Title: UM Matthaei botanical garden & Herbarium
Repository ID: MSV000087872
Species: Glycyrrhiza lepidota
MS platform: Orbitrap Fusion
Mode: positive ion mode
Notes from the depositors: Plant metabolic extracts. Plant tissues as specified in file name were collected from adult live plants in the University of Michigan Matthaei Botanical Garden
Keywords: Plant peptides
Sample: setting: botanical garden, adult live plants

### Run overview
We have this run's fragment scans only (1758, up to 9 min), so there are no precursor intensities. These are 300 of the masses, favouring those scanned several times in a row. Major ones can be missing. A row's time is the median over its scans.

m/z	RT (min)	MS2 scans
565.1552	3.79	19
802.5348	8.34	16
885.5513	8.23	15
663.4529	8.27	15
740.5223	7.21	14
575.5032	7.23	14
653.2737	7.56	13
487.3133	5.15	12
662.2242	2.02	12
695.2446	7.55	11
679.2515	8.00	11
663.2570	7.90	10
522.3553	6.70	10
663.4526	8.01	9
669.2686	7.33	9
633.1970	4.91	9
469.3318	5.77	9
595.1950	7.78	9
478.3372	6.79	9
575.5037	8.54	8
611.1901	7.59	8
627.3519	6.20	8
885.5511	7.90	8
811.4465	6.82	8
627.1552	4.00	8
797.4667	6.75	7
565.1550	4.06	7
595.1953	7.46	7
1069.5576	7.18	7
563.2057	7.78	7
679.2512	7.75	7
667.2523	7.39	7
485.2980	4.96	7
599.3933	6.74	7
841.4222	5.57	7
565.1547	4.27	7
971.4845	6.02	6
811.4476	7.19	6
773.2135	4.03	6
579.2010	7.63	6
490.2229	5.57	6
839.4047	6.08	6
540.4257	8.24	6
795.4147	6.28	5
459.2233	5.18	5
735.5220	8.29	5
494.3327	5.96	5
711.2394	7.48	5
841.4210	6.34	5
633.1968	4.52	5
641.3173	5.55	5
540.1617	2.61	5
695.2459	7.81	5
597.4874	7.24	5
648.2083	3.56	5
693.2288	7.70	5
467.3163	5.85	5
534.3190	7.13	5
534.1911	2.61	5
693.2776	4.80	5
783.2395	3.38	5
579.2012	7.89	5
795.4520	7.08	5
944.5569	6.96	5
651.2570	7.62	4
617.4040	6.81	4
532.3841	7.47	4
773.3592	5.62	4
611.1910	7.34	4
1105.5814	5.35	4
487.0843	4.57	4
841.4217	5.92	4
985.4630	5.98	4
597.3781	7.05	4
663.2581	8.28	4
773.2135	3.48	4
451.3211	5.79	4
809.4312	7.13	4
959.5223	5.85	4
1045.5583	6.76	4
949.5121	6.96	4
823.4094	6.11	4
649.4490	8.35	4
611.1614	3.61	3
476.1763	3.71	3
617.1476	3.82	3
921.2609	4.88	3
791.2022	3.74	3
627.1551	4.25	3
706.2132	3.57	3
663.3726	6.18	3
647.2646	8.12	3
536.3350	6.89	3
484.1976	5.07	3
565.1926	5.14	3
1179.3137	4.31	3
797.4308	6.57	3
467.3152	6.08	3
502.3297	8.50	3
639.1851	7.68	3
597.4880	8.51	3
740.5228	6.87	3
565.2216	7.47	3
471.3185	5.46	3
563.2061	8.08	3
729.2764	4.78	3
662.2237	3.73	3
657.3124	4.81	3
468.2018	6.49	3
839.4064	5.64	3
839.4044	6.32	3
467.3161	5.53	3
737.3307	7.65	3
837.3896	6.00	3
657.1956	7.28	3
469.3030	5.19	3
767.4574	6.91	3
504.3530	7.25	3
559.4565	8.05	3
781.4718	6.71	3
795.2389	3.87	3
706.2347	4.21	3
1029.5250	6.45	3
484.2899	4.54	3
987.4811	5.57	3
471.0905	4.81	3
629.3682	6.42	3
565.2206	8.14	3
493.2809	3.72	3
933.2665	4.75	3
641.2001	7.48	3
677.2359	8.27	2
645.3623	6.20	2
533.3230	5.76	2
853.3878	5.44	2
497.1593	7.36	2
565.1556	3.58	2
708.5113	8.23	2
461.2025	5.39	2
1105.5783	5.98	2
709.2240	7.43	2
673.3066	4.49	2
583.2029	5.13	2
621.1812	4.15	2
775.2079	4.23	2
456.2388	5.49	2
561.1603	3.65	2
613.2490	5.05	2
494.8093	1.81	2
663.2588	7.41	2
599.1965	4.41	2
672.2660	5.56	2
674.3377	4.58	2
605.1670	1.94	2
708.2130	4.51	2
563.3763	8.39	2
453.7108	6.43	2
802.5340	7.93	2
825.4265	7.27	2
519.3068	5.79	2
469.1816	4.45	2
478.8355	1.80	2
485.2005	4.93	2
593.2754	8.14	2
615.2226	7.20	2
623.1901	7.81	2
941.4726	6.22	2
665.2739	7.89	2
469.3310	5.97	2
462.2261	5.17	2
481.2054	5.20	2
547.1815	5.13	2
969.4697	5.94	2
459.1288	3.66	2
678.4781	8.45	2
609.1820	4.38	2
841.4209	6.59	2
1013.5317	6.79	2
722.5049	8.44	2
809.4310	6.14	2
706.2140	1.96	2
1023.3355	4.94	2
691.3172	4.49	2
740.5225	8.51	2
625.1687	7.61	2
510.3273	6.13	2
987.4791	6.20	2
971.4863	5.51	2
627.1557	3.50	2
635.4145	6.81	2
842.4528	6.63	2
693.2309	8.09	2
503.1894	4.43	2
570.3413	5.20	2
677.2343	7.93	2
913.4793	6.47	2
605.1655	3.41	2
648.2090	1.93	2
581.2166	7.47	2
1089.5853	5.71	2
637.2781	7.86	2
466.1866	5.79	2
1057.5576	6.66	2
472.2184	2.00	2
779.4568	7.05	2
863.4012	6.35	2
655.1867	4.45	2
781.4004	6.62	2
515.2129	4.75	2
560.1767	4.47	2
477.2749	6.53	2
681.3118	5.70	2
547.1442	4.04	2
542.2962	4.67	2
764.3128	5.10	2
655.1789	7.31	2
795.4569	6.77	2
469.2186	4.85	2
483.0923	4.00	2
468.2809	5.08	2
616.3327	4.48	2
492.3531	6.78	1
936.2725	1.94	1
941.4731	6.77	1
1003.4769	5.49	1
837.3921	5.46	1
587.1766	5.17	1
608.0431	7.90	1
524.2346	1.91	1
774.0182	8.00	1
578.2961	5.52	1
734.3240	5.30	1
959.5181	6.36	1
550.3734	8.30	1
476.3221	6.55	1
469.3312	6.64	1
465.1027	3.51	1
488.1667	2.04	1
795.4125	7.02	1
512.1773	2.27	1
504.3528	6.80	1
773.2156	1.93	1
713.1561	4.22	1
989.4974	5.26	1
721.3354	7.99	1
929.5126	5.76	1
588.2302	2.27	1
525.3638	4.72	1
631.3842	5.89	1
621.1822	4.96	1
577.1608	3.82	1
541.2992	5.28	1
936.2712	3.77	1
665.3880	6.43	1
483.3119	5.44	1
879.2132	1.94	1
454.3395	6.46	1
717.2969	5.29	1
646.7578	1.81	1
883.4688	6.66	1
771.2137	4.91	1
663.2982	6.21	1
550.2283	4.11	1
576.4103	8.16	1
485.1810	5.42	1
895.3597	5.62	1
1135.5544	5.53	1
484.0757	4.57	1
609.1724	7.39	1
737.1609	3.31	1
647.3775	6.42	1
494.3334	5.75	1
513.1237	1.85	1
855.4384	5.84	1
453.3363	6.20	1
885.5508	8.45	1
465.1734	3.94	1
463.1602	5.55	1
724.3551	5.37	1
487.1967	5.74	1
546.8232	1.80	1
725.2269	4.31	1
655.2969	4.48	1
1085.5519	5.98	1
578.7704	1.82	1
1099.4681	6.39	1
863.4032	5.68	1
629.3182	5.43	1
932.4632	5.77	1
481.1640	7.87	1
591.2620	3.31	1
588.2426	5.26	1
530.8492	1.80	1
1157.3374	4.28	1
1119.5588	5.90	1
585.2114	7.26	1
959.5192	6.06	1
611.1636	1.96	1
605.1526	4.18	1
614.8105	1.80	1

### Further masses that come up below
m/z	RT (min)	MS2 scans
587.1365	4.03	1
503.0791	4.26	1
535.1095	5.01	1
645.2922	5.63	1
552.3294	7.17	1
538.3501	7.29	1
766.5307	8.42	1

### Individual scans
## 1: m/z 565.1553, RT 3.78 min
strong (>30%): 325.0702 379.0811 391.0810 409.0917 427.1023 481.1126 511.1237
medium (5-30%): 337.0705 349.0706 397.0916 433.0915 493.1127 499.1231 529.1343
Isoschaftoside, C26H28O14, [M+H]+, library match (level 2). SMILES O=c1cc(-c2ccc(O)cc2)oc2c(C3OC(CO)C(O)C(O)C3O)c(O)c(C3OCC(O)C(O)C3O)c(O)c12. Compound class: Flavonoids.
Peak assignments:
- 325.0702 C18H13O6+
- 337.0705 C19H13O6+
- 397.0916 C21H17O8+
- 427.1023 C22H19O9+
- 433.0915 C24H17O8+
- 481.1126 C25H21O10+
- 493.1127 C26H21O10+
- 499.1231 C25H23O11+
- 511.1237 C26H23O11+ loss of 3 H2O
- 529.1343 C26H25O12+ loss of 2 H2O

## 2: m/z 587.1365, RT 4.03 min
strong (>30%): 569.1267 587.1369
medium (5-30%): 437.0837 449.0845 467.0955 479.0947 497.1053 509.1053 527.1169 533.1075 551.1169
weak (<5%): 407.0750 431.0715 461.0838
[M+Na]+ of C26H28O14. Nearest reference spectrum Schaftoside, O=c1cc(-c2ccc(O)cc2)oc2c(C3OCC(O)C(O)C3O)c(O)c(C3OC(CO)C(O)C(O)C3O)c(O)c12; the fit is partial, so an isomer is as likely. The spectrum does not separate it from Isoschaftoside (O=c1cc(-c2ccc(O)cc2)oc2c(C3OC(CO)C(O)C(O)C3O)c(O)c(C3OCC(O)C(O)C3O)c(O)c12). (Phenylpropanoids and polyketides > Flavonoids).
Peak assignments:
- 407.0750 C20H16NaO8+
- 437.0837 C21H18NaO9+
- 527.1169 C24H24NaO12+ loss of C2H4O2
- 569.1267 C26H26NaO13+ loss of H2O
- 587.1369 precursor

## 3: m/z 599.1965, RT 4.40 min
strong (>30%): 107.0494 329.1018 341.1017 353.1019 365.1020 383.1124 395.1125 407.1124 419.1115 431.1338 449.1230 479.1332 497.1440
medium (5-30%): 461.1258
Likely Phloretin + C-Hex, C-Hex, O=C(CCc1ccc(O)cc1)c1c(O)c(C2OC(CO)C(O)C(O)C2O)c(O)c(C2OC(CO)C(O)C(O)C2O)c1O (C27H34O15, [M+H]+). Class: Linear 1,3-diarylpropanoids.
Peak assignments:
- 107.0494 C7H7O+ hydroxybenzyl
- 329.1018 C18H17O6+
- 341.1017 C19H17O6+
- 419.1115 C24H19O7+
- 431.1338 C22H23O9+
- 449.1230 C25H21O8+
- 479.1332 C26H23O9+
- 497.1440 C26H25O10+
Possible structures for C27H34O15 [M+H]+ (probability):
- 0.75 Phloretin + C-Hex, C-Hex, O=C(CCc1ccc(O)cc1)c1c(O)c(C2OC(CO)C(O)C(O)C2O)c(O)c(C2OC(CO)C(O)C(O)C2O)c1O
- 0.04 O=C(CCc1cc(C2OC(CO)C(O)C(O)C2O)c(O)c(C2OC(CO)C(O)C(O)C2O)c1)c1c(O)cc(O)cc1O
- 0.21 none of these

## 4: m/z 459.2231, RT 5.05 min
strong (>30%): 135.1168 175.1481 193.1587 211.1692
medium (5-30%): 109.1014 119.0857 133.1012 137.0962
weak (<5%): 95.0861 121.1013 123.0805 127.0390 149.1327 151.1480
Tentatively CC1=CC(=O)CC(C)(C)C1CCC(C)OC1OC(COC(=O)CC(=O)O)C(O)C(O)C1O or a related isomer (C22H34O10, [M+H]+). Class: Fatty Acyls.
Peak assignments:
- 95.0861 C7H11+
- 109.1014 C8H13+
- 119.0857 C9H11+
- 121.1013 C9H13+
- 133.1012 C10H13+
- 135.1168 C10H15+
- 137.0962 C9H13O+
- 175.1481 C13H19+
- 193.1587 C13H21O+
- 211.1692 C13H23O2+

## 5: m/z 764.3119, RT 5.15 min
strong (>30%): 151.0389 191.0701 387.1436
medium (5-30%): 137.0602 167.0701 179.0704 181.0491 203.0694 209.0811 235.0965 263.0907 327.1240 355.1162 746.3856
Tentatively COc1cc(C2OC(c3cc(OC)c(OC(CO)C(O)c4ccc(OC5OC(CO)C(O)C(O)C5O)c(OC)c4)c(OC)c3)C3COCC23)ccc1O or a related isomer (C37H46O16, [M+NH4]+). Class: Lignan glycosides.
Peak assignments:
- 137.0602 C8H9O2+
- 151.0389 C8H7O3+
- 167.0701 C9H11O3+
- 179.0704 C10H11O3+
- 181.0491 C9H9O4+
- 191.0701 C11H11O3+
- 203.0694 C12H11O3+
- 209.0811 C11H13O4+
- 235.0965 C13H15O4+
- 263.0907 C14H15O5+
- 327.1240 C19H19O5+
- 355.1162 C20H19O6+
- 387.1436 C21H23O7+

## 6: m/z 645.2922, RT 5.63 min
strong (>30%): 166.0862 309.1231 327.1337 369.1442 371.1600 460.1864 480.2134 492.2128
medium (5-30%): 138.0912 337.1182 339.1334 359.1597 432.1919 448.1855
Tentatively C=CC1=C(C)C(CC2=NC(=C3c4[nH]c(Cc5[nH]c(C=O)c(C)c5CCO)c(C)c4C(=O)C3C(=O)OC)C(CCC(=O)O)C2C)NC1=O or a related isomer (C35H40N4O8, [M+H]+). Class: Tetrapyrroles and derivatives.
Peak assignments:
- 138.0912 C8H12NO+
- 166.0862 C9H12NO2+
- 309.1231 C18H17N2O3+
- 327.1337 C18H19N2O4+
- 337.1182 C19H17N2O4+
- 339.1334 C19H19N2O4+
- 359.1597 C19H23N2O5+
- 369.1442 C20H21N2O5+
- 371.1600 C20H23N2O5+
- 432.1919 C25H26N3O4+
- 448.1855 C25H26N3O5+
- 460.1864 C26H26N3O5+
- 480.2134 C26H30N3O6+
- 492.2128 C27H30N3O6+
Possible structures for C35H40N4O8 [M+H]+ (probability):
- 0.30 C=CC1=C(C)C(CC2=NC(=C3c4[nH]c(Cc5[nH]c(C=O)c(C)c5CCO)c(C)c4C(=O)C3C(=O)OC)C(CCC(=O)O)C2C)NC1=O
- 0.70 none of these

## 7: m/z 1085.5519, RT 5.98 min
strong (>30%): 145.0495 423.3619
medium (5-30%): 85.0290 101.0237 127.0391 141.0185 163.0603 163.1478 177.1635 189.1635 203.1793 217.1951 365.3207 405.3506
Tentatively CC1=C(O)C(=O)CC(OC2CC(C)(C)CC3C4=CCC5C6(C)CCC(OC7OC(C(=O)O)C(O)C(O)C7OC7OC(CO)C(O)C(O)C7OC7OC(CO)C(O)C(O)C7O)C(C)(CO)C6CCC5(C)C4(C)CCC23C)O1 or a related isomer (C54H84O22, [M+H]+).
Peak assignments:
- 85.0290 C4H5O2+
- 101.0237 C4H5O3+
- 127.0391 C6H7O3+
- 141.0185 C6H5O4+
- 145.0495 C6H9O4+
- 163.0603 C6H11O5+
- 163.1478 C12H19+
- 177.1635 C13H21+
- 189.1635 C14H21+
- 203.1793 C15H23+
- 217.1951 C16H25+
- 365.3207 C27H41+
- 405.3506 C30H45+
- 423.3619 C30H47O+

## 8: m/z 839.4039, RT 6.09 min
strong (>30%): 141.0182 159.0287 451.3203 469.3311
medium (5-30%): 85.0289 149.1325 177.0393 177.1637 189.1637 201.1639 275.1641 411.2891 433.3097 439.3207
Tentatively CC1(C(=O)O)CC(=O)C2(C)CCC3(C)C(=CCC4C5(C)CCC(OC6OC(C(=O)O)C(O)C(O)C6OC6OC(C(=O)O)C(O)C(O)C6O)C(C)(CO)C5CCC43C)C2C1 or a related isomer (C42H62O17, [M+H]+). Class: Prenol lipids.
Peak assignments:
- 85.0289 C4H5O2+
- 141.0182 C6H5O4+
- 149.1325 C11H17+
- 159.0287 C6H7O5+
- 177.0393 C6H9O6+
- 177.1637 C13H21+
- 189.1637 C14H21+
- 201.1639 C15H21+
- 275.1641 C17H23O3+
- 411.2891 C27H39O3+
- 433.3097 C30H41O2+
- 439.3207 C29H43O3+
- 451.3203 C30H43O3+
- 469.3311 C30H45O4+
Possible structures for C42H62O17 [M+H]+ (probability):
- 0.33 CC1(C(=O)O)CC(=O)C2(C)CCC3(C)C(=CCC4C5(C)CCC(OC6OC(C(=O)O)C(O)C(O)C6OC6OC(C(=O)O)C(O)C(O)C6O)C(C)(CO)C5CCC43C)C2C1
- 0.67 none of these

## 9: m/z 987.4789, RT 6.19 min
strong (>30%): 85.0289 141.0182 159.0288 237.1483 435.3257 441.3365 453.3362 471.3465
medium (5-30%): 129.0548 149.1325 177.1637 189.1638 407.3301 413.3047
Tentatively CC1OC(OC2C(OC3C(OC4CCC5(C)C(CCC6(C)C5CC=C5C7CC(C)(C(=O)O)C(O)CC7(C)CCC56C)C4(C)CO)OC(C(=O)O)C(O)C3O)OC(C(=O)O)C(O)C2O)C(O)C(O)C1O or a related isomer (C48H74O21, [M+H]+). Class: Prenol lipids.
Peak assignments:
- 85.0289 C4H5O2+
- 129.0548 C6H9O3+
- 141.0182 C6H5O4+
- 149.1325 C11H17+
- 159.0288 C6H7O5+
- 177.1637 C13H21+
- 189.1638 C14H21+
- 237.1483 C14H21O3+
- 407.3301 C29H43O+
- 413.3047 C27H41O3+
- 435.3257 C30H43O2+
- 441.3365 C29H45O3+
- 453.3362 C30H45O3+
- 471.3465 C30H47O4+

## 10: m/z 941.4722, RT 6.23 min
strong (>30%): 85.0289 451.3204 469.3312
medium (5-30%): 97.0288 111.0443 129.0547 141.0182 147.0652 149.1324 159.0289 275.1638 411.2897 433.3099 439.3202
Tentatively Melilotussaponin O2, CC1OC(OC2C(OC3C(OC4CCC5(C)C(CCC6(C)C5CC=C5C7CC(C)(C(=O)O)CC(=O)C7(C)CCC56C)C4(C)CO)OC(C(=O)O)C(O)C3O)OCC(O)C2O)C(O)C(O)C1O or a related isomer (C47H72O19, [M+H]+).
Peak assignments:
- 85.0289 C4H5O2+
- 97.0288 C5H5O2+
- 111.0443 C6H7O2+
- 129.0547 C6H9O3+
- 141.0182 C6H5O4+
- 147.0652 C6H11O4+
- 149.1324 C11H17+
- 159.0289 C6H7O5+
- 275.1638 C17H23O3+
- 411.2897 C27H39O3+
- 433.3099 C30H41O2+
- 439.3202 C29H43O3+
- 451.3204 C30H43O3+
- 469.3312 C30H45O4+
Possible structures for C47H72O19 [M+H]+ (probability):
- 0.24 Melilotussaponin O2, CC1OC(OC2C(OC3C(OC4CCC5(C)C(CCC6(C)C5CC=C5C7CC(C)(C(=O)O)CC(=O)C7(C)CCC56C)C4(C)CO)OC(C(=O)O)C(O)C3O)OCC(O)C2O)C(O)C(O)C1O
- 0.76 none of these

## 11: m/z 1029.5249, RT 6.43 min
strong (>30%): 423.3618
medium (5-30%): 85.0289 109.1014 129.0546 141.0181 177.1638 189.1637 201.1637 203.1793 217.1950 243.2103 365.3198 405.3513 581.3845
Likely Pisumsaponin I, CC1OC(OC2C(OC3C(OC4CCC5(C)C(CCC6(C)C5CC=C5C7CC(C)(C)CC(OC(=O)CC(=O)O)C7(C)CCC56C)C4(C)CO)OC(C(=O)O)C(O)C3O)OC(CO)C(O)C2O)C(O)C(O)C1O or a close isomer (C51H80O21, [M+H]+). Class: Prenol lipids.
Peak assignments:
- 85.0289 C4H5O2+
- 109.1014 C8H13+
- 129.0546 C6H9O3+
- 141.0181 C6H5O4+
- 177.1638 C13H21+
- 189.1637 C14H21+
- 201.1637 C15H21+
- 203.1793 C15H23+
- 217.1950 C16H25+
- 243.2103 C18H27+
- 365.3198 C27H41+
- 405.3513 C30H45+
- 423.3618 C30H47O+
- 581.3845 C36H53O6+
Possible structures for C51H80O21 [M+H]+ (probability):
- 0.08 Pisumsaponin I, CC1OC(OC2C(OC3C(OC4CCC5(C)C(CCC6(C)C5CC=C5C7CC(C)(C)CC(OC(=O)CC(=O)O)C7(C)CCC56C)C4(C)CO)OC(C(=O)O)C(O)C3O)OC(CO)C(O)C2O)C(O)C(O)C1O
- 0.06 3-(4'O-Malonyl)Rha(1-2)Gal(1-2)GluA-Soyasaponenol B( NMR), CC1OC(OC2C(OC3C(OC4CCC5(C)C(CCC6(C)C5CC=C5C7CC(C)(C)CC(O)C7(C)CCC56C)C4(C)CO)OC(C(=O)O)C(O)C3O)OC(CO)C(O)C2O)C(O)C(O)C1OC(=O)CC(=O)O
- 0.86 none of these

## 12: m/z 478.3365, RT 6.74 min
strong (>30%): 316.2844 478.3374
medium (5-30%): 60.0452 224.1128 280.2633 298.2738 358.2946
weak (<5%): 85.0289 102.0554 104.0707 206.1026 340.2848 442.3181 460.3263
A weak lead: HexCer 18:0;O2, C24H47NO8, [M+H]+.
Peak assignments:
- 60.0452 C2H6NO+
- 224.1128 C8H18NO6+
- 280.2633 C18H34NO+
- 298.2738 C18H36NO2+
- 316.2844 C18H38NO3+
- 358.2946 C20H40NO4+
- 460.3263 C24H46NO7+ loss of H2O
- 478.3374 precursor

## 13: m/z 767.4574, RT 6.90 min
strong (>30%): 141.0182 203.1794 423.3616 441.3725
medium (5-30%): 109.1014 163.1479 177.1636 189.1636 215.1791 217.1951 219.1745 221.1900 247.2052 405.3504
Likely Soyasaponin IV, CC1(C)CC(O)C2(C)CCC3(C)C(=CCC4C5(C)CCC(OC6OC(C(=O)O)C(O)C(O)C6OC6OCC(O)C(O)C6O)C(C)(CO)C5CCC43C)C2C1 or a close isomer (C41H66O13, [M+H]+).
Peak assignments:
- 109.1014 C8H13+
- 141.0182 C6H5O4+
- 163.1479 C12H19+
- 177.1636 C13H21+
- 189.1636 C14H21+
- 203.1794 C15H23+
- 215.1791 C16H23+
- 217.1951 C16H25+
- 219.1745 C15H23O+
- 221.1900 C15H25O+
- 247.2052 C17H27O+
- 405.3504 C30H45+
- 423.3616 C30H47O+
- 441.3725 C30H49O2+
Possible structures for C41H66O13 [M+H]+ (probability):
- 0.30 Soyasaponin IV, CC1(C)CC(O)C2(C)CCC3(C)C(=CCC4C5(C)CCC(OC6OC(C(=O)O)C(O)C(O)C6OC6OCC(O)C(O)C6O)C(C)(CO)C5CCC43C)C2C1
- 0.05 CC1(C)CC(O)C2(C)CCC3(C)C(=CCC4C5(C)CCC(OC6OC(C(=O)O)C(O)C(O)C6OC6OC(CO)C(O)C6O)C(C)(CO)C5CCC43C)C2C1
- 0.65 none of these

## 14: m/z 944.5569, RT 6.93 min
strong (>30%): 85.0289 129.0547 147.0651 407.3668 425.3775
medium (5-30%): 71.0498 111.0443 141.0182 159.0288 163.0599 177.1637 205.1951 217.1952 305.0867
Level 2: C48H78O17 | [M+NH4]+ | C1(O)C(C(=O)O)OC(OC2CCC3(C)C(CCC4(C)C3CC=C3C5CC(C)(C)CC(O)C5(C)CCC34C)C2(C)C)C(OC2OC(CO)C(O)C(O)C2OC2OC(C)C(O)C(O)C2O)C1O A positional isomer or stereoisomer could give the same spectrum. (Lipids and lipid-like molecules / Prenol lipids).
Peak assignments:
- 71.0498 C4H7O+
- 85.0289 C4H5O2+
- 111.0443 C6H7O2+
- 129.0547 C6H9O3+
- 141.0182 C6H5O4+
- 147.0651 C6H11O4+
- 159.0288 C6H7O5+
- 163.0599 C6H11O5+
- 177.1637 C13H21+
- 205.1951 C15H25+
- 217.1952 C16H25+
- 305.0867 C12H17O9+
- 407.3668 C30H47+
- 425.3775 C30H49O+

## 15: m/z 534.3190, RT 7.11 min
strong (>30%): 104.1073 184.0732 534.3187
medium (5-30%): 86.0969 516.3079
Likely the lipid PC 18:2 (C26H48NO8P, [M+H]+).
Peak assignments:
- 86.0969 C5H12N+
- 104.1073 C5H14NO+
- 184.0732 C5H15NO4P+
- 516.3079 C26H47NO7P+ loss of H2O
- 534.3187 precursor

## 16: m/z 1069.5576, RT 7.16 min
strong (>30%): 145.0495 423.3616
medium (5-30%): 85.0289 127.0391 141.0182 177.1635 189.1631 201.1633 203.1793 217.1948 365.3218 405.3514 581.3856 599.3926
Likely Soyasaponin bg, CC1=C(O)C(=O)CC(OC2CC(C)(C)CC3C4=CCC5C6(C)CCC(OC7OC(C(=O)O)C(O)C(O)C7OC7OC(CO)C(O)C(O)C7OC7OC(C)C(O)C(O)C7O)C(C)(CO)C6CCC5(C)C4(C)CCC23C)O1 or a close isomer (C54H84O21, [M+H]+).
Peak assignments:
- 85.0289 C4H5O2+
- 127.0391 C6H7O3+
- 141.0182 C6H5O4+
- 145.0495 C6H9O4+
- 177.1635 C13H21+
- 189.1631 C14H21+
- 201.1633 C15H21+
- 203.1793 C15H23+
- 217.1948 C16H25+
- 365.3218 C27H41+
- 405.3514 C30H45+
- 423.3616 C30H47O+
- 599.3926 C36H55O7+
Possible structures (probability):
- 0.21 Soyasaponin bg, CC1=C(O)C(=O)CC(OC2CC(C)(C)CC3C4=CCC5C6(C)CCC(OC7OC(C(=O)O)C(O)C(O)C7OC7OC(CO)C(O)C(O)C7OC7OC(C)C(O)C(O)C7O)C(C)(CO)C6CCC5(C)C4(C)CCC23C)O1 as [M+H]+
- 0.03 Primulic acid, CC1OC(OC2C(OC3CCC4(C)C(CCC5(C)C4CC=C4C6CC(C)(C)CCC6(CO)C(O)CC45C)C3(C)C)OC(C(=O)O)C(OC3OC(COC4OC(CO)C(O)C(O)C4O)C(O)C(O)C3O)C2O)C(O)C(O)C1O as [M+H-2H2O]+
- 0.76 none of these

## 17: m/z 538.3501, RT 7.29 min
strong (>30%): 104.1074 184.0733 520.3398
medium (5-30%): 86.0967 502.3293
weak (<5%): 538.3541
[M+H]+ of LPC 18:1;O, C26H52NO8P.
Peak assignments:
- 86.0967 C5H12N+
- 104.1074 C5H14NO+
- 184.0733 C5H15NO4P+
- 502.3293 C26H49NO6P+ loss of 2 H2O
- 520.3398 C26H51NO7P+ loss of H2O
- 538.3541 precursor

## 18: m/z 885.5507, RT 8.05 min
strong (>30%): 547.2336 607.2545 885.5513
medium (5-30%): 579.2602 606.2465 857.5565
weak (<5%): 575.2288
Tentatively Pheophytin-b, C=Cc1c(C)c2cc3nc(c4c5[nH]c(cc6nc(cc1[nH]2)C(C=O)=C6CC)c(C)c5C(=O)C4C(=O)OC)C(CCC(=O)OCC=C(C)CCCC(C)CCCC(C)CCCC(C)C)C3C or a related isomer (C55H72N4O6, [M+H]+). Class: Tetrapyrroles and derivatives.
Peak assignments:
- 547.2336 C33H31N4O4+
- 579.2602 C34H35N4O5+
- 606.2465 C35H34N4O6+•
- 607.2545 C35H35N4O6+
- 857.5565 C54H73N4O5+ loss of CO
- 885.5513 precursor

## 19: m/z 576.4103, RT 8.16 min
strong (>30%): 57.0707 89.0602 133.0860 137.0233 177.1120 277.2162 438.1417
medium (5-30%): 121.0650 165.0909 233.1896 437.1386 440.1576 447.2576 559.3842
Tentatively Anapoe-X-114, CC(C)(C)CC(C)(C)c1ccc(OCCOCCOCCOCCOCCOCCOCCOCCO)cc1 (C30H54O9, [M+NH4]+).
Peak assignments:
- 57.0707 C4H9+
- 89.0602 C4H9O2+
- 121.0650 C8H9O+
- 133.0860 C6H13O3+
- 137.0233 C7H5O3+
- 165.0909 C10H13O2+
- 177.1120 C8H17O4+
- 233.1896 C16H25O+
- 277.2162 C18H29O2+
- 447.2576 C22H39O9+
- 559.3842 C30H55O9+ loss of NH3
Possible structures for C30H54O9 [M+NH4]+ (probability):
- 0.50 Anapoe-X-114, CC(C)(C)CC(C)(C)c1ccc(OCCOCCOCCOCCOCCOCCOCCOCCO)cc1
- 0.11 CCCCCCCCc1ccc(OCCOCCOCCOCCOCCOCCOCCOCCO)cc1
- 0.39 none of these

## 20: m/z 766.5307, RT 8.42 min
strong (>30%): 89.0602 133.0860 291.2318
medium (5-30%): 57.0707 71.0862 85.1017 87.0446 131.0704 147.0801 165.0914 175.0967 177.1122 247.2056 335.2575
Tentatively CCCCCCCCCc1ccc(OCCOCCOCCOCCOCCOCCOCCOCCOCCOCCOCCOCCO)cc1 or a related isomer (C39H72O13, [M+NH4]+).
Peak assignments:
- 57.0707 C4H9+
- 71.0862 C5H11+
- 85.1017 C6H13+
- 87.0446 C4H7O2+
- 89.0602 C4H9O2+
- 131.0704 C6H11O3+
- 133.0860 C6H13O3+
- 147.0801 C10H11O+
- 165.0914 C10H13O2+
- 175.0967 C8H15O4+
- 177.1122 C8H17O4+
- 247.2056 C17H27O+
- 291.2318 C19H31O2+
- 335.2575 C21H35O3+
Possible structures for C39H72O13 [M+NH4]+ (probability):
- 0.33 CCCCCCCCCc1ccc(OCCOCCOCCOCCOCCOCCOCCOCCOCCOCCOCCOCCO)cc1
- 0.04 CCCCCCC(C)(C)c1ccc(OCCOCCOCCOCCOCCOCCOCCOCCOCCOCCOCCOCCO)cc1
- 0.63 none of these

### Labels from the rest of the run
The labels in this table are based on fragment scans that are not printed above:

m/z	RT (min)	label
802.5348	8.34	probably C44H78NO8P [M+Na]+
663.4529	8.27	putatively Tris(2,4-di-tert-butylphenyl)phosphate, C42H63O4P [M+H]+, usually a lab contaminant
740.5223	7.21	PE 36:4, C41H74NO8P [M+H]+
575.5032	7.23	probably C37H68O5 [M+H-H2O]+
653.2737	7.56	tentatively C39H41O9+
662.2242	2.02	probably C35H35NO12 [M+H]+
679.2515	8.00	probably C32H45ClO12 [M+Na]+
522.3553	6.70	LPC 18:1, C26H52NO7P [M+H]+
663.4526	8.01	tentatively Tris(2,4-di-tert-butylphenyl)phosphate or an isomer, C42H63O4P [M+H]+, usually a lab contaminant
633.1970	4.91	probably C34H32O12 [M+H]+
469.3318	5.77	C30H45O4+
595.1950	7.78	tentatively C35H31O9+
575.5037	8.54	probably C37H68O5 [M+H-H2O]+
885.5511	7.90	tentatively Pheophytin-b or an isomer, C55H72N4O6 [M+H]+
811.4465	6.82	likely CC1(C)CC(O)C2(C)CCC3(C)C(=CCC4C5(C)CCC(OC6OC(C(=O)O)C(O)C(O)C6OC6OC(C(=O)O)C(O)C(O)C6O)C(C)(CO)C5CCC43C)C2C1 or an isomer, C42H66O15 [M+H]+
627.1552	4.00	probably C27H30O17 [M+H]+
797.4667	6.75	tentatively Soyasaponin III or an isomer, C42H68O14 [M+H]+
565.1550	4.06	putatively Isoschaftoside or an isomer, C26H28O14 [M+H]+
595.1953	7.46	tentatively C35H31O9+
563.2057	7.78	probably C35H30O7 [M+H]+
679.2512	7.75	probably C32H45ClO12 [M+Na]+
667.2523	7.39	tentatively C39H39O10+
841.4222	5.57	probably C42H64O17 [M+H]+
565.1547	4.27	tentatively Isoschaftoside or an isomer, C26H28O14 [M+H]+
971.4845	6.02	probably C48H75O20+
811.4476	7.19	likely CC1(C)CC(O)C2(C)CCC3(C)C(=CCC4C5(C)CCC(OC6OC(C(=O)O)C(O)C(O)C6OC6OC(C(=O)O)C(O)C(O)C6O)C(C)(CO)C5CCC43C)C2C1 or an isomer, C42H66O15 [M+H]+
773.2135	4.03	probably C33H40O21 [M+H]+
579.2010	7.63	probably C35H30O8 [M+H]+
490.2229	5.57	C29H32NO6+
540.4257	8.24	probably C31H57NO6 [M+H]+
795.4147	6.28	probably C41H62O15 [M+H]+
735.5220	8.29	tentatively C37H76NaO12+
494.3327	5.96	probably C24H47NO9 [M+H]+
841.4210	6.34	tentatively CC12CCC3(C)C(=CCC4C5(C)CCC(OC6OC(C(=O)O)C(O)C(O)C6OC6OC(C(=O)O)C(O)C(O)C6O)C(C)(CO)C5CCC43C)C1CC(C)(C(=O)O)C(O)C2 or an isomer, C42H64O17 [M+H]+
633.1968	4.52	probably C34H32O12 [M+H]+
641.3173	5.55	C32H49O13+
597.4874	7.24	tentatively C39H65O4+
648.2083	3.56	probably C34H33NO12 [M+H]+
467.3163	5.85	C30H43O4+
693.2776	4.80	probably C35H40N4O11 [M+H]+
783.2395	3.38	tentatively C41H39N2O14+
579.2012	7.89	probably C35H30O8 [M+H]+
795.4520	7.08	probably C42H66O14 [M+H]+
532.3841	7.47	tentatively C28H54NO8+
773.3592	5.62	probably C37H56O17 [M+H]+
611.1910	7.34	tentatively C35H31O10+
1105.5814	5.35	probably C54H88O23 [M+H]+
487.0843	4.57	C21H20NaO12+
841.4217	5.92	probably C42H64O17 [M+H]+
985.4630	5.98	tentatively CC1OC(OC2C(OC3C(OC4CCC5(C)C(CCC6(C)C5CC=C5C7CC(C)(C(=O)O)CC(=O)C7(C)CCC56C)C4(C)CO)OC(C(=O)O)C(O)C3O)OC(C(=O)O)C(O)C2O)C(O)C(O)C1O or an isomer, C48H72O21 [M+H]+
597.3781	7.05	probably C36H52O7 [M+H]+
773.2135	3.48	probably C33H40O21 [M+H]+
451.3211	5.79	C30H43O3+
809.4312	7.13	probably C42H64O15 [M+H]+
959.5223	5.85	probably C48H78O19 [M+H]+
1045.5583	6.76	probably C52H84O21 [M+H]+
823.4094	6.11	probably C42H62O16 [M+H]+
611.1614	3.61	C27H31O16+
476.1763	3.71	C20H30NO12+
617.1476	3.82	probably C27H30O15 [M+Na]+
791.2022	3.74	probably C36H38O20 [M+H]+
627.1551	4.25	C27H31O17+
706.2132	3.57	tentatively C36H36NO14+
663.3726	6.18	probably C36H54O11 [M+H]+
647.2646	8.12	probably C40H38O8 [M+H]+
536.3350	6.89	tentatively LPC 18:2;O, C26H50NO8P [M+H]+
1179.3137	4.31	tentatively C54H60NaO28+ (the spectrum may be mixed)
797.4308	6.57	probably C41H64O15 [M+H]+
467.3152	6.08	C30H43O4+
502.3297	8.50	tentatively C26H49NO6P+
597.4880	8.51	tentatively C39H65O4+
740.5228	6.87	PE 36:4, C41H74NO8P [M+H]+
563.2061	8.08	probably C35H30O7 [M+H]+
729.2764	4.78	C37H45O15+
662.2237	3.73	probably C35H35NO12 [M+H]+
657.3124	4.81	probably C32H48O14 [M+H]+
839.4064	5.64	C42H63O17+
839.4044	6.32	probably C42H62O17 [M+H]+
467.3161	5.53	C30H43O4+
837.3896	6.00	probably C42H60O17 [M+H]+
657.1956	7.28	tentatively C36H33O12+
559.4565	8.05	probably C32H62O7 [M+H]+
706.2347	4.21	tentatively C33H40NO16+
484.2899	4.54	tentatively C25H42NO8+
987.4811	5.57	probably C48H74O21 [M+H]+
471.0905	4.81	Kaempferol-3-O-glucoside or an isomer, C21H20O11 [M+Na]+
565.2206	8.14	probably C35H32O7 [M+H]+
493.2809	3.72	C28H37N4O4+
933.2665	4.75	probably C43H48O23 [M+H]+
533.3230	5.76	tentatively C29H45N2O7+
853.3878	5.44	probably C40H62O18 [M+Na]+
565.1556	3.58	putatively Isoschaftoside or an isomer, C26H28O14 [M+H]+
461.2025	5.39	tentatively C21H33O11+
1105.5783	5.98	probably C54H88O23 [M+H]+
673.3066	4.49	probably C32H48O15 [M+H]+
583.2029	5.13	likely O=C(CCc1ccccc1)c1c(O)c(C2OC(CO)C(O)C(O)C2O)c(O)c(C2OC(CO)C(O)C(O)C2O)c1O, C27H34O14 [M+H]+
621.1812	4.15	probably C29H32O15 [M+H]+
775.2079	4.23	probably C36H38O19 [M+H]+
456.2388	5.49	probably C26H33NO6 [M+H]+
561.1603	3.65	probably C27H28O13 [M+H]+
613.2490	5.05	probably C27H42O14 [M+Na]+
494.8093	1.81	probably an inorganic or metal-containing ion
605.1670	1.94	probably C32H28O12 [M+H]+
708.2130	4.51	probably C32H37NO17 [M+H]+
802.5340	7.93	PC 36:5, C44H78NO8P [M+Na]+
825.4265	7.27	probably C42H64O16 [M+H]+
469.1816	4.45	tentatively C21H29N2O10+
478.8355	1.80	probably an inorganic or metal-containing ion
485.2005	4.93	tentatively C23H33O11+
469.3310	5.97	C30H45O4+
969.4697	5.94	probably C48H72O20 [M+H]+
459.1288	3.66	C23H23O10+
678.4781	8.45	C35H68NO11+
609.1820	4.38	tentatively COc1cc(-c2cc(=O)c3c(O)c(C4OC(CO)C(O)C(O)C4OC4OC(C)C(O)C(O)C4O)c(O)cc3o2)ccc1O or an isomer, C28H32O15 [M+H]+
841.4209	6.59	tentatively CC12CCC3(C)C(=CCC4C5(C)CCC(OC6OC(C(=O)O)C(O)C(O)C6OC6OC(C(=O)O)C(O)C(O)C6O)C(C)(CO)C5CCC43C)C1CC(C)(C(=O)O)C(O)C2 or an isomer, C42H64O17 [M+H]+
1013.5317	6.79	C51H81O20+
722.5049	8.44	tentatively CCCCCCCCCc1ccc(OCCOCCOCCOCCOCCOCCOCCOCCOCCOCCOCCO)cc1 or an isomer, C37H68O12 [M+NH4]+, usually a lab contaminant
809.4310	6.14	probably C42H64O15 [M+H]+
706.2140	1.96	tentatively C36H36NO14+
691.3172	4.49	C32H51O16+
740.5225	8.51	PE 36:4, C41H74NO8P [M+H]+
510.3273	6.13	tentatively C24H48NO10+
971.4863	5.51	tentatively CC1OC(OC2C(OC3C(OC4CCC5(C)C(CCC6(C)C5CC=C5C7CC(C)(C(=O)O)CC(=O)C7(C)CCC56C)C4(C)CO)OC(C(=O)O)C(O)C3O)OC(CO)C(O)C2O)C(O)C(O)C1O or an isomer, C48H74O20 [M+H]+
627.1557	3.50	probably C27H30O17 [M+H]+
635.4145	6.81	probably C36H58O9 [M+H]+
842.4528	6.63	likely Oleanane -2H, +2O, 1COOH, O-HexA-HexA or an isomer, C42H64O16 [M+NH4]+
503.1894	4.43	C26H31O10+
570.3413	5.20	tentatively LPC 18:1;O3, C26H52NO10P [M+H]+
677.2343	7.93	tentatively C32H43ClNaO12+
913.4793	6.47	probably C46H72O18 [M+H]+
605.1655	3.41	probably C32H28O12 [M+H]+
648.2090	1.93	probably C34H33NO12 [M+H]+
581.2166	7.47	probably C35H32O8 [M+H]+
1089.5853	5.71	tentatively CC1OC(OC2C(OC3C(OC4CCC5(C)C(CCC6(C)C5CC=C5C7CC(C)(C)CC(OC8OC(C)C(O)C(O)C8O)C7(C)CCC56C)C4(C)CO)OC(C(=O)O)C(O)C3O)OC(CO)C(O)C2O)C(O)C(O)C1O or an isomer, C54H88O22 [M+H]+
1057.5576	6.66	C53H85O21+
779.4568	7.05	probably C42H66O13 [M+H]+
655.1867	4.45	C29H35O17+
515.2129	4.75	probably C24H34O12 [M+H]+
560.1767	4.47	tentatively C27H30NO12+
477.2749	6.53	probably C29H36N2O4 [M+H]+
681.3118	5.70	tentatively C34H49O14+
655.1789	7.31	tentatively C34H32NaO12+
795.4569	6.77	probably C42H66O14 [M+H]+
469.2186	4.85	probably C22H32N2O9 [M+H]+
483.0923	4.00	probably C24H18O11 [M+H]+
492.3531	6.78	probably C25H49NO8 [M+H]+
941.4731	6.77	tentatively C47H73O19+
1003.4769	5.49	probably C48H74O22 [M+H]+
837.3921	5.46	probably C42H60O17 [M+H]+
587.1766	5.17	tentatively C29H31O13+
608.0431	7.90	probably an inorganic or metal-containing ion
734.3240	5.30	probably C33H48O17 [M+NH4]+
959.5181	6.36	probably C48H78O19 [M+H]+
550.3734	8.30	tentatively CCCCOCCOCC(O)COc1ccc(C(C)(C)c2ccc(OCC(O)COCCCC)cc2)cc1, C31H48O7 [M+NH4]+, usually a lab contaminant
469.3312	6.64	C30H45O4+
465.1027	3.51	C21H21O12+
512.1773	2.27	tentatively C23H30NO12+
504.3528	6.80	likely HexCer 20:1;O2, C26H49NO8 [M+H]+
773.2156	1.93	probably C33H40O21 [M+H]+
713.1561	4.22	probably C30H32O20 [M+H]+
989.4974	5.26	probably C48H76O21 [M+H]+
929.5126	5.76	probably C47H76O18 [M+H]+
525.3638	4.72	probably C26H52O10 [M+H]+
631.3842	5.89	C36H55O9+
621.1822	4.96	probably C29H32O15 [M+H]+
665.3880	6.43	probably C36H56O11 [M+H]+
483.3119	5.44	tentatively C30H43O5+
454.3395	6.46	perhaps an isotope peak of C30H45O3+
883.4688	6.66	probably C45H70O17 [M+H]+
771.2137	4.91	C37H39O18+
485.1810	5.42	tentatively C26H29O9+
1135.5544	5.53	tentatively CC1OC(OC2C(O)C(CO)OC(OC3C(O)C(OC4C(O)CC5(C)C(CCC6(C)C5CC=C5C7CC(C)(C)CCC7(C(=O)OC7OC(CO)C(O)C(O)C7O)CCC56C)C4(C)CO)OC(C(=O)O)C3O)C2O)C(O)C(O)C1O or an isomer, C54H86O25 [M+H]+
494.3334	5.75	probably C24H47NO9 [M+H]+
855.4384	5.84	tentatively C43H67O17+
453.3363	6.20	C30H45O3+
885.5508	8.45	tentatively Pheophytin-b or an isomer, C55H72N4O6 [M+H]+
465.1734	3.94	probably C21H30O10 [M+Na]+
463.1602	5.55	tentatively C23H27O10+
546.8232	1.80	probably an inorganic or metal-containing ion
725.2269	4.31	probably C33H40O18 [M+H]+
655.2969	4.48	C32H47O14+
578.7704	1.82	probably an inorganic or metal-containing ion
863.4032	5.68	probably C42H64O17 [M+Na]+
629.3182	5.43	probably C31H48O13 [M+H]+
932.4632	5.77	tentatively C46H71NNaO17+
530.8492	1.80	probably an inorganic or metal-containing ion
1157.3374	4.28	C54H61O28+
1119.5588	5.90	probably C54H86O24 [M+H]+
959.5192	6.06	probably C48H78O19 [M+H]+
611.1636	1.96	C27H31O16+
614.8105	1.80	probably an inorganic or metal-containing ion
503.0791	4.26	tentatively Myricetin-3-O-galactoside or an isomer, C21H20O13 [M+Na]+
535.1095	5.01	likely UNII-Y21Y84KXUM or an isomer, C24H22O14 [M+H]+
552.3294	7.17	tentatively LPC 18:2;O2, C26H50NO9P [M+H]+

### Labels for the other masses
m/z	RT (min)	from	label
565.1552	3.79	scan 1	putatively Isoschaftoside, C26H28O14 [M+H]+
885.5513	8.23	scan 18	tentatively Pheophytin-b or an isomer, C55H72N4O6 [M+H]+
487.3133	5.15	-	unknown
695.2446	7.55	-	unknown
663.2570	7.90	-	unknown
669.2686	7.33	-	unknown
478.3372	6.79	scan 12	tentatively HexCer 18:0;O2, C24H47NO8 [M+H]+
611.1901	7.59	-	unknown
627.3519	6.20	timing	probably [M+H-2H2O]+ of the molecule that gives 663.3726 (C36H54O11)
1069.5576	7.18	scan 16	likely Soyasaponin bg or an isomer, C54H84O21 [M+H]+
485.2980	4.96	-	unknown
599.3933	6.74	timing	probably [M+H-2H2O]+ of the molecule that gives 635.4145 (C36H58O9)
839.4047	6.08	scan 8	tentatively CC1(C(=O)O)CC(=O)C2(C)CCC3(C)C(=CCC4C5(C)CCC(OC6OC(C(=O)O)C(O)C(O)C6OC6OC(C(=O)O)C(O)C(O)C6O)C(C)(CO)C5CCC43C)C2C1 or an isomer, C42H62O17 [M+H]+
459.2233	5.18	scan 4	tentatively CC1=CC(=O)CC(C)(C)C1CCC(C)OC1OC(COC(=O)CC(=O)O)C(O)C(O)C1O or an isomer, C22H34O10 [M+H]+
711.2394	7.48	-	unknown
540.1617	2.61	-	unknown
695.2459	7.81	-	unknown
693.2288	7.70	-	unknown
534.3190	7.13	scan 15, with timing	likely PC 18:2, C26H48NO8P [M+H]+, though it may just be [M+H-H2O]+ of the molecule that gives 552.3294 (tentatively LPC 18:2;O2)
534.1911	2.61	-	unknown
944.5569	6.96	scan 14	putatively CC1OC(OC2C(OC3C(OC4CCC5(C)C(CCC6(C)C5CC=C5C7CC(C)(C)CC(O)C7(C)CCC56C)C4(C)C)OC(C(=O)O)C(O)C3O)OC(CO)C(O)C2O)C(O)C(O)C1O or an isomer, C48H78O17 [M+NH4]+
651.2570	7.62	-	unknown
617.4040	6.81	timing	probably [M+H-H2O]+ of the molecule that gives 635.4145 (C36H58O9)
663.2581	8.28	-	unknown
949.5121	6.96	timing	probably [M+Na]+ of the molecule that gives 944.5569 (C48H78O17)
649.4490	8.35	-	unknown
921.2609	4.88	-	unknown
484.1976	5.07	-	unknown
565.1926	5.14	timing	probably [M+H-H2O]+ of the molecule that gives 583.2029 (C27H34O14)
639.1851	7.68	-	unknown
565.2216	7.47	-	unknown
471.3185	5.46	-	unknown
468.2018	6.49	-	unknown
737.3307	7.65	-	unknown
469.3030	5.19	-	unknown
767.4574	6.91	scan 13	likely Soyasaponin IV or an isomer, C41H66O13 [M+H]+
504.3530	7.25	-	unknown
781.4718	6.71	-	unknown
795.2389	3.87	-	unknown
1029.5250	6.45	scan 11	likely Pisumsaponin I or an isomer, C51H80O21 [M+H]+
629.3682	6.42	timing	probably [M+H-2H2O]+ of the molecule that gives 665.3880 (C36H56O11)
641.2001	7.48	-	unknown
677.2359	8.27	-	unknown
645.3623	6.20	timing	probably [M+H-H2O]+ of the molecule that gives 663.3726 (C36H54O11)
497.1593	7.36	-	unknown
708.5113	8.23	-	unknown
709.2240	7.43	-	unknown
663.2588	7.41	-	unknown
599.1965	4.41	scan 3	likely Phloretin + C-Hex, C-Hex, C27H34O15 [M+H]+
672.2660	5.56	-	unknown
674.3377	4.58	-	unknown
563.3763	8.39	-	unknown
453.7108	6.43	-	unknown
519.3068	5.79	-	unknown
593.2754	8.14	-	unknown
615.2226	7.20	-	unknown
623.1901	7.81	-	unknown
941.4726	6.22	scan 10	tentatively Melilotussaponin O2 or an isomer, C47H72O19 [M+H]+
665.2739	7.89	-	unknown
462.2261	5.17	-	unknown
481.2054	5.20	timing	probably [M+Na]+ of the molecule that gives 459.2233 (C22H34O10)
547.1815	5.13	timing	probably [M+H-2H2O]+ of the molecule that gives 583.2029 (C27H34O14)
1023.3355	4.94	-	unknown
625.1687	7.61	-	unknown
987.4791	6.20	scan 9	tentatively CC1OC(OC2C(OC3C(OC4CCC5(C)C(CCC6(C)C5CC=C5C7CC(C)(C(=O)O)C(O)CC7(C)CCC56C)C4(C)CO)OC(C(=O)O)C(O)C3O)OC(C(=O)O)C(O)C2O)C(O)C(O)C1O or an isomer, C48H74O21 [M+H]+
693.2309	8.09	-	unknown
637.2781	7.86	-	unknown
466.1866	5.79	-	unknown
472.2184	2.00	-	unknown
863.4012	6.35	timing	probably [M+Na]+ of the molecule that gives 841.4210 (C42H64O17)
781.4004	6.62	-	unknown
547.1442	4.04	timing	probably [M+H-H2O]+ of the molecule that gives 565.1550 (putatively Isoschaftoside or an isomer)
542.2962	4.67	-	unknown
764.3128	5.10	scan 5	tentatively COc1cc(C2OC(c3cc(OC)c(OC(CO)C(O)c4ccc(OC5OC(CO)C(O)C(O)C5O)c(OC)c4)c(OC)c3)C3COCC23)ccc1O or an isomer, C37H46O16 [M+NH4]+
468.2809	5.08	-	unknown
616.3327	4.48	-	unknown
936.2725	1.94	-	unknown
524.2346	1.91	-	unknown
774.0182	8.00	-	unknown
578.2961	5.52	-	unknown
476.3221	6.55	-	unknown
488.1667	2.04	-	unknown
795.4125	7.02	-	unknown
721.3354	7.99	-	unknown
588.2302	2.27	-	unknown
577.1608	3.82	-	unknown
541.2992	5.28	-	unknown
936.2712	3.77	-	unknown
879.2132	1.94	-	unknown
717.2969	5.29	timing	probably [M+H]+ of the molecule that gives 734.3240 (C33H48O17)
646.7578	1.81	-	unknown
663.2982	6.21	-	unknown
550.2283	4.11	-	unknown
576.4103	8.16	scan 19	tentatively Anapoe-X-114, C30H54O9 [M+NH4]+, usually a lab contaminant
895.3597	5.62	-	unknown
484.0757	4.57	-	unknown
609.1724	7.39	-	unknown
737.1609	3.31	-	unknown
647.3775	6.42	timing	probably [M+H-H2O]+ of the molecule that gives 665.3880 (C36H56O11)
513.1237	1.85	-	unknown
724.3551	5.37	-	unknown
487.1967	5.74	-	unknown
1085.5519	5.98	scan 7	tentatively CC1=C(O)C(=O)CC(OC2CC(C)(C)CC3C4=CCC5C6(C)CCC(OC7OC(C(=O)O)C(O)C(O)C7OC7OC(CO)C(O)C(O)C7OC7OC(CO)C(O)C(O)C7O)C(C)(CO)C6CCC5(C)C4(C)CCC23C)O1 or an isomer, C54H84O22 [M+H]+
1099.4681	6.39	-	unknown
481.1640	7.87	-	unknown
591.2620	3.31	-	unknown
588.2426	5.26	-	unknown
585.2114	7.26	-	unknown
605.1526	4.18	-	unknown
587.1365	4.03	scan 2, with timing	tentatively Schaftoside or an isomer, C26H28O14 [M+Na]+, though it may just be [M+Na]+ of the molecule that gives 565.1550 (putatively Isoschaftoside or an isomer)
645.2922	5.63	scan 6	tentatively C=CC1=C(C)C(CC2=NC(=C3c4[nH]c(Cc5[nH]c(C=O)c(C)c5CCO)c(C)c4C(=O)C3C(=O)OC)C(CCC(=O)O)C2C)NC1=O or an isomer, C35H40N4O8 [M+H]+
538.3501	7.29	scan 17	LPC 18:1;O, C26H52NO8P [M+H]+
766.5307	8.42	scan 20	tentatively CCCCCCCCCc1ccc(OCCOCCOCCOCCOCCOCCOCCOCCOCCOCCOCCOCCO)cc1 or an isomer, C39H72O13 [M+NH4]+, usually a lab contaminant

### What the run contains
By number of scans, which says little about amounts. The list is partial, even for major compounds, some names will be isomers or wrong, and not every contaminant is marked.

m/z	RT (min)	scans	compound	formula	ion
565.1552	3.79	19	putatively Isoschaftoside	C26H28O14	[M+H]+
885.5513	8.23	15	tentatively Pheophytin-b or an isomer	C55H72N4O6	[M+H]+
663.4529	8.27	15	putatively Tris(2,4-di-tert-butylphenyl)phosphate, usually a lab contaminant	C42H63O4P	[M+H]+
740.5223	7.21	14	PE 36:4	C41H74NO8P	[M+H]+
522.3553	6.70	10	LPC 18:1	C26H52NO7P	[M+H]+
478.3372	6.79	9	tentatively HexCer 18:0;O2	C24H47NO8	[M+H]+
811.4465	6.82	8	likely CC1(C)CC(O)C2(C)CCC3(C)C(=CCC4C5(C)CCC(OC6OC(C(=O)O)C(O)C(O)C6OC6OC(C(=O)O)C(O)C(O)C6O)C(C)(CO)C5CCC43C)C2C1 or an isomer	C42H66O15	[M+H]+
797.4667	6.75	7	tentatively Soyasaponin III or an isomer	C42H68O14	[M+H]+
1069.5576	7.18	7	likely Soyasaponin bg or an isomer	C54H84O21	[M+H]+
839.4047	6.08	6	tentatively CC1(C(=O)O)CC(=O)C2(C)CCC3(C)C(=CCC4C5(C)CCC(OC6OC(C(=O)O)C(O)C(O)C6OC6OC(C(=O)O)C(O)C(O)C6O)C(C)(CO)C5CCC43C)C2C1 or an isomer	C42H62O17	[M+H]+
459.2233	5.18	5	tentatively CC1=CC(=O)CC(C)(C)C1CCC(C)OC1OC(COC(=O)CC(=O)O)C(O)C(O)C1O or an isomer	C22H34O10	[M+H]+
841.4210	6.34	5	tentatively CC12CCC3(C)C(=CCC4C5(C)CCC(OC6OC(C(=O)O)C(O)C(O)C6OC6OC(C(=O)O)C(O)C(O)C6O)C(C)(CO)C5CCC43C)C1CC(C)(C(=O)O)C(O)C2 or an isomer	C42H64O17	[M+H]+
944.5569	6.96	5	putatively CC1OC(OC2C(OC3C(OC4CCC5(C)C(CCC6(C)C5CC=C5C7CC(C)(C)CC(O)C7(C)CCC56C)C4(C)C)OC(C(=O)O)C(O)C3O)OC(CO)C(O)C2O)C(O)C(O)C1O or an isomer	C48H78O17	[M+NH4]+
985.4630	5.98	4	tentatively CC1OC(OC2C(OC3C(OC4CCC5(C)C(CCC6(C)C5CC=C5C7CC(C)(C(=O)O)CC(=O)C7(C)CCC56C)C4(C)CO)OC(C(=O)O)C(O)C3O)OC(C(=O)O)C(O)C2O)C(O)C(O)C1O or an isomer	C48H72O21	[M+H]+
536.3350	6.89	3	tentatively LPC 18:2;O	C26H50NO8P	[M+H]+
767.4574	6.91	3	likely Soyasaponin IV or an isomer	C41H66O13	[M+H]+
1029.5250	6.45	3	likely Pisumsaponin I or an isomer	C51H80O21	[M+H]+
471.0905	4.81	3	Kaempferol-3-O-glucoside or an isomer	C21H20O11	[M+Na]+
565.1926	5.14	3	likely O=C(CCc1ccccc1)c1c(O)c(C2OC(CO)C(O)C(O)C2O)c(O)c(C2OC(CO)C(O)C(O)C2O)c1O	C27H34O14	probably [M+H-H2O]+
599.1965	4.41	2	likely Phloretin + C-Hex, C-Hex	C27H34O15	[M+H]+
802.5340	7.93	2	PC 36:5	C44H78NO8P	[M+Na]+
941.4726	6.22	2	tentatively Melilotussaponin O2 or an isomer	C47H72O19	[M+H]+
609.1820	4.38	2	tentatively COc1cc(-c2cc(=O)c3c(O)c(C4OC(CO)C(O)C(O)C4OC4OC(C)C(O)C(O)C4O)c(O)cc3o2)ccc1O or an isomer	C28H32O15	[M+H]+
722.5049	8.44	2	tentatively CCCCCCCCCc1ccc(OCCOCCOCCOCCOCCOCCOCCOCCOCCOCCOCCO)cc1 or an isomer, usually a lab contaminant	C37H68O12	[M+NH4]+
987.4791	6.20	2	tentatively CC1OC(OC2C(OC3C(OC4CCC5(C)C(CCC6(C)C5CC=C5C7CC(C)(C(=O)O)C(O)CC7(C)CCC56C)C4(C)CO)OC(C(=O)O)C(O)C3O)OC(C(=O)O)C(O)C2O)C(O)C(O)C1O or an isomer	C48H74O21	[M+H]+
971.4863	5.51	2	tentatively CC1OC(OC2C(OC3C(OC4CCC5(C)C(CCC6(C)C5CC=C5C7CC(C)(C(=O)O)CC(=O)C7(C)CCC56C)C4(C)CO)OC(C(=O)O)C(O)C3O)OC(CO)C(O)C2O)C(O)C(O)C1O or an isomer	C48H74O20	[M+H]+
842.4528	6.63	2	likely Oleanane -2H, +2O, 1COOH, O-HexA-HexA or an isomer	C42H64O16	[M+NH4]+
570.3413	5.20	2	tentatively LPC 18:1;O3	C26H52NO10P	[M+H]+
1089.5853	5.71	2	tentatively CC1OC(OC2C(OC3C(OC4CCC5(C)C(CCC6(C)C5CC=C5C7CC(C)(C)CC(OC8OC(C)C(O)C(O)C8O)C7(C)CCC56C)C4(C)CO)OC(C(=O)O)C(O)C3O)OC(CO)C(O)C2O)C(O)C(O)C1O or an isomer	C54H88O22	[M+H]+
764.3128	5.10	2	tentatively COc1cc(C2OC(c3cc(OC)c(OC(CO)C(O)c4ccc(OC5OC(CO)C(O)C(O)C5O)c(OC)c4)c(OC)c3)C3COCC23)ccc1O or an isomer	C37H46O16	[M+NH4]+
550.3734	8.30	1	tentatively CCCCOCCOCC(O)COc1ccc(C(C)(C)c2ccc(OCC(O)COCCCC)cc2)cc1, usually a lab contaminant	C31H48O7	[M+NH4]+
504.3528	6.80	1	likely HexCer 20:1;O2	C26H49NO8	[M+H]+
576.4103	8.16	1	tentatively Anapoe-X-114, usually a lab contaminant	C30H54O9	[M+NH4]+
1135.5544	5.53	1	tentatively CC1OC(OC2C(O)C(CO)OC(OC3C(O)C(OC4C(O)CC5(C)C(CCC6(C)C5CC=C5C7CC(C)(C)CCC7(C(=O)OC7OC(CO)C(O)C(O)C7O)CCC56C)C4(C)CO)OC(C(=O)O)C3O)C2O)C(O)C(O)C1O or an isomer	C54H86O25	[M+H]+
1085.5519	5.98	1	tentatively CC1=C(O)C(=O)CC(OC2CC(C)(C)CC3C4=CCC5C6(C)CCC(OC7OC(C(=O)O)C(O)C(O)C7OC7OC(CO)C(O)C(O)C7OC7OC(CO)C(O)C(O)C7O)C(C)(CO)C6CCC5(C)C4(C)CCC23C)O1 or an isomer	C54H84O22	[M+H]+
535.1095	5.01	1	likely UNII-Y21Y84KXUM or an isomer	C24H22O14	[M+H]+
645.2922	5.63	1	tentatively C=CC1=C(C)C(CC2=NC(=C3c4[nH]c(Cc5[nH]c(C=O)c(C)c5CCO)c(C)c4C(=O)C3C(=O)OC)C(CCC(=O)O)C2C)NC1=O or an isomer	C35H40N4O8	[M+H]+
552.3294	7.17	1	tentatively LPC 18:2;O2	C26H50NO9P	[M+H]+
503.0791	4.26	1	tentatively Myricetin-3-O-galactoside or an isomer	C21H20O13	[M+Na]+
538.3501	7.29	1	LPC 18:1;O	C26H52NO8P	[M+H]+
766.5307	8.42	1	tentatively CCCCCCCCCc1ccc(OCCOCCOCCOCCOCCOCCOCCOCCOCCOCCOCCOCCO)cc1 or an isomer, usually a lab contaminant	C39H72O13	[M+NH4]+